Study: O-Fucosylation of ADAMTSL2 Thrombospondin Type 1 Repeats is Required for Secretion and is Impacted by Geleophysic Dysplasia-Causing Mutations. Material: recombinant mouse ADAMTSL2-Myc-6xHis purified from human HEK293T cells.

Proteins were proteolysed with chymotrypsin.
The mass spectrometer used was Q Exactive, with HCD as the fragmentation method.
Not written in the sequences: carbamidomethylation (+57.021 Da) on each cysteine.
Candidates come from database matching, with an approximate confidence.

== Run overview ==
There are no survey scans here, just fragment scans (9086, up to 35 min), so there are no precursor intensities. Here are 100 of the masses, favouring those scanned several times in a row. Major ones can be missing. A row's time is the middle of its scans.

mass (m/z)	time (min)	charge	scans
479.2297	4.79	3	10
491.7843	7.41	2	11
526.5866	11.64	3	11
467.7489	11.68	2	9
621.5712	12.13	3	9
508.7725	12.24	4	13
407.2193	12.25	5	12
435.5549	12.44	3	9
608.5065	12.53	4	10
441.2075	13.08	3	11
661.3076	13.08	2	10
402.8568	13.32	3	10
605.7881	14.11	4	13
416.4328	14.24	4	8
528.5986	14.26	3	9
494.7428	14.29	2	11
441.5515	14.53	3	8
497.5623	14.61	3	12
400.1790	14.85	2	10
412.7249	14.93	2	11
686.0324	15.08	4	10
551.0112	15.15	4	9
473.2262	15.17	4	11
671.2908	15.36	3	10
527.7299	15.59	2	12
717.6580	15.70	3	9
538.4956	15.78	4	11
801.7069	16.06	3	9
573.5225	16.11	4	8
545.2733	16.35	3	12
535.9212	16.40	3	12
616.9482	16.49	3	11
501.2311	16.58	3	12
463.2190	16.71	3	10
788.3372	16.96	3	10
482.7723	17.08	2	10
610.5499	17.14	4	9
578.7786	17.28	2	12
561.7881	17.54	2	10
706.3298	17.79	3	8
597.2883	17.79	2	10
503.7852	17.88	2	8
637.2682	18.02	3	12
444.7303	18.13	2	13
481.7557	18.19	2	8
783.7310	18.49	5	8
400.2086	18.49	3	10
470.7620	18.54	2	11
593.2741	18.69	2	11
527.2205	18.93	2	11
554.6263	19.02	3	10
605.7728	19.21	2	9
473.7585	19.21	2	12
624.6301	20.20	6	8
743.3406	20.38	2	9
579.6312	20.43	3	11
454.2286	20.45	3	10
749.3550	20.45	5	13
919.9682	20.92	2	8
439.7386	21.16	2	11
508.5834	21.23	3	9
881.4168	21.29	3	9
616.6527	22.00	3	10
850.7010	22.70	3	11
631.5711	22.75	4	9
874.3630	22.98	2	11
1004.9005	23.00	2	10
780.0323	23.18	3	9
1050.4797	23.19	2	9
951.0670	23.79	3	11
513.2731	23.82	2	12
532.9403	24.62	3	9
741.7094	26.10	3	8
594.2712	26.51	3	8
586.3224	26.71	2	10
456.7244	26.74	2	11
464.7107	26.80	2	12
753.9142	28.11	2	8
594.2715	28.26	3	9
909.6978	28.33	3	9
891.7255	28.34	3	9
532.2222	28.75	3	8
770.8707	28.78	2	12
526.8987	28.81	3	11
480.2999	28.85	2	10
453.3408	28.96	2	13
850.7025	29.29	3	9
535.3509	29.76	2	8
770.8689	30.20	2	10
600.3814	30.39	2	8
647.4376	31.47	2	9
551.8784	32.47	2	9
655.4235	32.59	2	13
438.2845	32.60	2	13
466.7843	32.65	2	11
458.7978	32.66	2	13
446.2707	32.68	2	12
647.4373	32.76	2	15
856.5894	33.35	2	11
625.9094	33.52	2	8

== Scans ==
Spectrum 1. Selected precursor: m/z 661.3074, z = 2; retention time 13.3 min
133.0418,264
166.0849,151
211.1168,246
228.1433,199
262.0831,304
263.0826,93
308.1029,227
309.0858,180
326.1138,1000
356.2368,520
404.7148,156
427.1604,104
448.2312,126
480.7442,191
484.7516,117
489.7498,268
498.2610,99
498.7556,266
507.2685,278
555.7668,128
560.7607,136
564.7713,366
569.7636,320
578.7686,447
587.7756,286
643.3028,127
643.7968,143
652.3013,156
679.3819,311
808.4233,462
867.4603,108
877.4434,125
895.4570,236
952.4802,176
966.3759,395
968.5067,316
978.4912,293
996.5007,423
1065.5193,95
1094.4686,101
Putative peptide: ARKPPEESTCF, secure
Source protein: ADAMTS-like protein 2 (Adamtsl2, Q7TSK7)
Peak identities:
* 133.0418 = immonium C(cam)
* 166.0849 = y(1)
* 211.1168 = b(2)-NH3
* 228.1433 = b(2)
* 262.0831 = internal-TC
* 308.1029 = y(2)-H2O
* 326.1138 = y(2)
* 356.2368 = b(3)
* 404.7148 = b(7)++
* 427.1604 = y(3)
* 448.2312 = b(8)++
* 489.7498 = b(9)-H2O++
* 498.7556 = b(9)++
* 569.7636 = b(10)-H2O++
* 578.7686 = b(10)++
* 652.3013 = parent-H2O++
* 679.3819 = b(6)
* 808.4233 = b(7)
* 867.4603 = a(8)
* 877.4434 = b(8)-H2O
* 895.4570 = b(8)
* 966.3759 = y(8)
* 968.5067 = a(9)
* 978.4912 = b(9)-H2O
* 996.5007 = b(9)
* 1094.4686 = y(9)

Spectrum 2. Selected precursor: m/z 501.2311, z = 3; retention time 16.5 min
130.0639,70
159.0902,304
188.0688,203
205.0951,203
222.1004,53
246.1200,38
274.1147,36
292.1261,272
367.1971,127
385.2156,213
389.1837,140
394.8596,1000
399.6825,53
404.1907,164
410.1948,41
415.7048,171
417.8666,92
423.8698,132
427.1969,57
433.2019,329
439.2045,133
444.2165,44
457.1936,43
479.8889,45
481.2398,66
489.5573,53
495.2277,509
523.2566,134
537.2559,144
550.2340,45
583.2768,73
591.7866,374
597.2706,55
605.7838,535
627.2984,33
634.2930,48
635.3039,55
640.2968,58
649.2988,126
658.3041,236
Putative peptide: RLDSSRDGWHSW, secure
Source protein: Hemopexin (Hpx, Q91X72)
Peak identities:
* 159.0902 = immonium W
* 205.0951 = y(1)
* 274.1147 = y(2)-H2O
* 292.1261 = y(2)
* 385.2156 = b(3)
* 415.7048 = b(7)++
* 444.2165 = b(8)++
* 495.2277 = parent-H2O+++
* 537.2559 = b(9)++
* 550.2340 = y(9)-H2O++
* 597.2706 = b(10)-NH3++
* 605.7838 = b(10)++
* 640.2968 = b(11)-H2O++
* 649.2988 = b(11)++

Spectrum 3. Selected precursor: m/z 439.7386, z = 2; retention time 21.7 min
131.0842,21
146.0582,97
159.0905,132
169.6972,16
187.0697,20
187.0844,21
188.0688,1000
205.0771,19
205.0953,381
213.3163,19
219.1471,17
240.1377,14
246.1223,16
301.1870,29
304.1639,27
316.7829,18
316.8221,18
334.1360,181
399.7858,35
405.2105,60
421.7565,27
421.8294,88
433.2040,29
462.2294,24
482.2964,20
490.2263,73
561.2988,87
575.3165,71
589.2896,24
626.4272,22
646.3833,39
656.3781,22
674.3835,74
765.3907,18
Putative peptide: GFLVKEW, secure
Source protein: Neuronal nitric oxide synthase (NOS-I, Q9JJ30)
Peak identities:
* 159.0905 = immonium W
* 187.0844 = b(2)-H2O
* 205.0953 = b(2)
* 334.1360 = y(2)
* 462.2294 = y(3)
* 561.2988 = y(4)
* 646.3833 = a(6)
* 656.3781 = b(6)-H2O
* 674.3835 = b(6)

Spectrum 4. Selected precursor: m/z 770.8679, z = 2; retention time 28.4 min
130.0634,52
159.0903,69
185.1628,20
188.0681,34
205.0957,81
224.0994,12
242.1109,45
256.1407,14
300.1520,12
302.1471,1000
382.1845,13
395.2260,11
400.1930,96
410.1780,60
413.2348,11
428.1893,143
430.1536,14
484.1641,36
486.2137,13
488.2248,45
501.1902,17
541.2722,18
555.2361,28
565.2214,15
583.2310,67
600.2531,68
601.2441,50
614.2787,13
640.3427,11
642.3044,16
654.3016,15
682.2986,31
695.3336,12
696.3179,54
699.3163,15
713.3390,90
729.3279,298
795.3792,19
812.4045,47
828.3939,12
Putative peptide: IVNGEEAVPGSWPW, probable
Source protein: Chymotrypsinogen A (P00766, Bos taurus), a common contaminant
Peak identities:
* 159.0903 = immonium W
* 185.1628 = a(2)
* 205.0957 = y(1)
* 224.0994 = internal-PGS-H2O
* 242.1109 = internal-PGS
* 300.1520 = internal-EAV
* 302.1471 = y(2)
* 428.1893 = internal-PGSW
* 430.1536 = internal-NGEE
* 488.2248 = y(3)
* 642.3044 = b(6)
* 695.3336 = b(7)-H2O
* 696.3179 = b(7)-NH3
* 713.3390 = b(7)
* 729.3279 = y(6)
* 795.3792 = b(8)-NH3
* 812.4045 = b(8)
* 828.3939 = y(7)

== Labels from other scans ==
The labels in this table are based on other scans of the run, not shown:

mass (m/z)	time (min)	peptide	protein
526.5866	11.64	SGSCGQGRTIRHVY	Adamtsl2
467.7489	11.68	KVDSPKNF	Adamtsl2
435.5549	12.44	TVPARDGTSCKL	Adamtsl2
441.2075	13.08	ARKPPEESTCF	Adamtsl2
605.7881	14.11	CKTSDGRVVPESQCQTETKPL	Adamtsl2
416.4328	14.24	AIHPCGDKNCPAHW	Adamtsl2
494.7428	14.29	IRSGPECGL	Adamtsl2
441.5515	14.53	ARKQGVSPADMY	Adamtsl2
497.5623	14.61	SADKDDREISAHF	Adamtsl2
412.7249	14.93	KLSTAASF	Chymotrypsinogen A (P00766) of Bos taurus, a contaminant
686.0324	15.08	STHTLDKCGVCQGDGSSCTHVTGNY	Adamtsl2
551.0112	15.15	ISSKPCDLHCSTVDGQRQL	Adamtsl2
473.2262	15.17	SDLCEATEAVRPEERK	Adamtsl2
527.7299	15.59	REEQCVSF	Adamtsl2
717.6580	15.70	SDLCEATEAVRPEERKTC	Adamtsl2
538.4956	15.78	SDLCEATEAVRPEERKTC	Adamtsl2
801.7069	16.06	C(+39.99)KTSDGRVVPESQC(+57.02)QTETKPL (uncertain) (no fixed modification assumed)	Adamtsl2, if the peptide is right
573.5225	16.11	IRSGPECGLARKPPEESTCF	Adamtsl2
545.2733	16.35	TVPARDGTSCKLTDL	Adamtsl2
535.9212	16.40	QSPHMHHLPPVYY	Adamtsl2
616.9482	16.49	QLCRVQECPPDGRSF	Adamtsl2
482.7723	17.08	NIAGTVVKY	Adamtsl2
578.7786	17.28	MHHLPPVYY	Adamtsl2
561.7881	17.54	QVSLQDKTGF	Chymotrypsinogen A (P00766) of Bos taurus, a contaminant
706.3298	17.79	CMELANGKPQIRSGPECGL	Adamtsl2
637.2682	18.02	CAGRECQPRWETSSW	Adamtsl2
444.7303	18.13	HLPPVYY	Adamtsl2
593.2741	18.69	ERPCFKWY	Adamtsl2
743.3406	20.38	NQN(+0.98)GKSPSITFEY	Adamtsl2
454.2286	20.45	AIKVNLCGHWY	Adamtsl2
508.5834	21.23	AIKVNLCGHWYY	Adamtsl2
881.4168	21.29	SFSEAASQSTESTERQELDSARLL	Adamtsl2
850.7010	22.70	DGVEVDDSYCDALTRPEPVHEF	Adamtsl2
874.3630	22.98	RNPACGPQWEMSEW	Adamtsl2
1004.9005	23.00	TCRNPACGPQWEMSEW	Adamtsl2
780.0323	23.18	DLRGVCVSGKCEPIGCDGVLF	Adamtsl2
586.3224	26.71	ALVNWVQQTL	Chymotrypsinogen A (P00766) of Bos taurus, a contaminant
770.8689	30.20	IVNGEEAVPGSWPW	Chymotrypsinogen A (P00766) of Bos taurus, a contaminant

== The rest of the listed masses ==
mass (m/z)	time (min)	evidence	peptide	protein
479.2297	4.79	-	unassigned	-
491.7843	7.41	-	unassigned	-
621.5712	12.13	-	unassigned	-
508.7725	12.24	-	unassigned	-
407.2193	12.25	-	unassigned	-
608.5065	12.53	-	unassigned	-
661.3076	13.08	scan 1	ARKPPEESTCF	Adamtsl2
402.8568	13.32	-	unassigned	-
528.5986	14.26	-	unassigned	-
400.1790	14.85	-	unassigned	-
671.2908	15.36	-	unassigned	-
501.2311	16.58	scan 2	RLDSSRDGWHSW	Hpx
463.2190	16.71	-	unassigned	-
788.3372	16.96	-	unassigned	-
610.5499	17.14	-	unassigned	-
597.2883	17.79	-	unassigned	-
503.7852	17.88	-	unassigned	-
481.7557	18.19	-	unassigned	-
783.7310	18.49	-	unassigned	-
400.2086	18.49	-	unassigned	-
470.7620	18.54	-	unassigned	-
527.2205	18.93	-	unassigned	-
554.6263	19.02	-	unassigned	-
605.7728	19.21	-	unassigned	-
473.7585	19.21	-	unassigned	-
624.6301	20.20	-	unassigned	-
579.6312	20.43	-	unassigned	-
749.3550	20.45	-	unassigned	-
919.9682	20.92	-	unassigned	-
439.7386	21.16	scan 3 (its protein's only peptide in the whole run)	GFLVKEW	NOS-I (rests on one peptide)
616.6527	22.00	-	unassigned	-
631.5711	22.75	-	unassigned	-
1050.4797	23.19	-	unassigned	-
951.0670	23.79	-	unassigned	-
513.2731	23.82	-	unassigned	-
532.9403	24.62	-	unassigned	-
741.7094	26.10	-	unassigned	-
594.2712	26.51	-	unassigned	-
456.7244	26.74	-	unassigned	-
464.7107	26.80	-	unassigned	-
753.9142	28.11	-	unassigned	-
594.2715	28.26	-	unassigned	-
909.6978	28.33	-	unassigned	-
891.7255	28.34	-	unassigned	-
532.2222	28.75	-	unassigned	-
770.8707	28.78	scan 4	IVNGEEAVPGSWPW	Chymotrypsinogen A (P00766) of Bos taurus, a contaminant
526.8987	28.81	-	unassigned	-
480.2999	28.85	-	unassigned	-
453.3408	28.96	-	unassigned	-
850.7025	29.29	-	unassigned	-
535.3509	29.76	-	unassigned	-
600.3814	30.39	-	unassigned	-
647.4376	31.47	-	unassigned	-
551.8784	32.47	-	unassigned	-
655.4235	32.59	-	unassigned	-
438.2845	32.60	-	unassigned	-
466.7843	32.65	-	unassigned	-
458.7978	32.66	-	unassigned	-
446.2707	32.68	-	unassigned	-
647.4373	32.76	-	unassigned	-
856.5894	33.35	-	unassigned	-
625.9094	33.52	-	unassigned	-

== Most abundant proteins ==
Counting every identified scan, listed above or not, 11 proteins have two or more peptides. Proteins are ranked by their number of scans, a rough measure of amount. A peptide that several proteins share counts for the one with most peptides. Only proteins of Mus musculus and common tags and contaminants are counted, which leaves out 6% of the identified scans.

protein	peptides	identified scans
ADAMTS-like protein 2 (Adamtsl2, Q7TSK7)	122	853
Chymotrypsinogen A (P00766, Bos taurus), a common contaminant	32	167
Alpha-2-macroglobulin (A2M, Q7SIH1, Bos taurus), a common contaminant	42	73
Hemopexin (Hpx, Q91X72)	3	22
Complement C3 (C3, Q2UVX4, Bos taurus), a common contaminant	7	9
Albumin (ALB, P02769, Bos taurus), a common contaminant	5	7
TLC domain-containing protein 4 (Tlcd4, Q8CGF5)	2	6
Heterogeneous nuclear ribonucleoprotein L (Hnrnpl, Q8R081)	2	3
Non-POU domain-containing octamer-binding protein (Nono, Q99K48)	2	2
Inter-alpha-trypsin inhibitor heavy chain H4 (ITIH4, Q3T052, Bos taurus), a common contaminant	2	2
Alpha-2-HS-glycoprotein (AHSG, P12763, Bos taurus), a common contaminant	2	2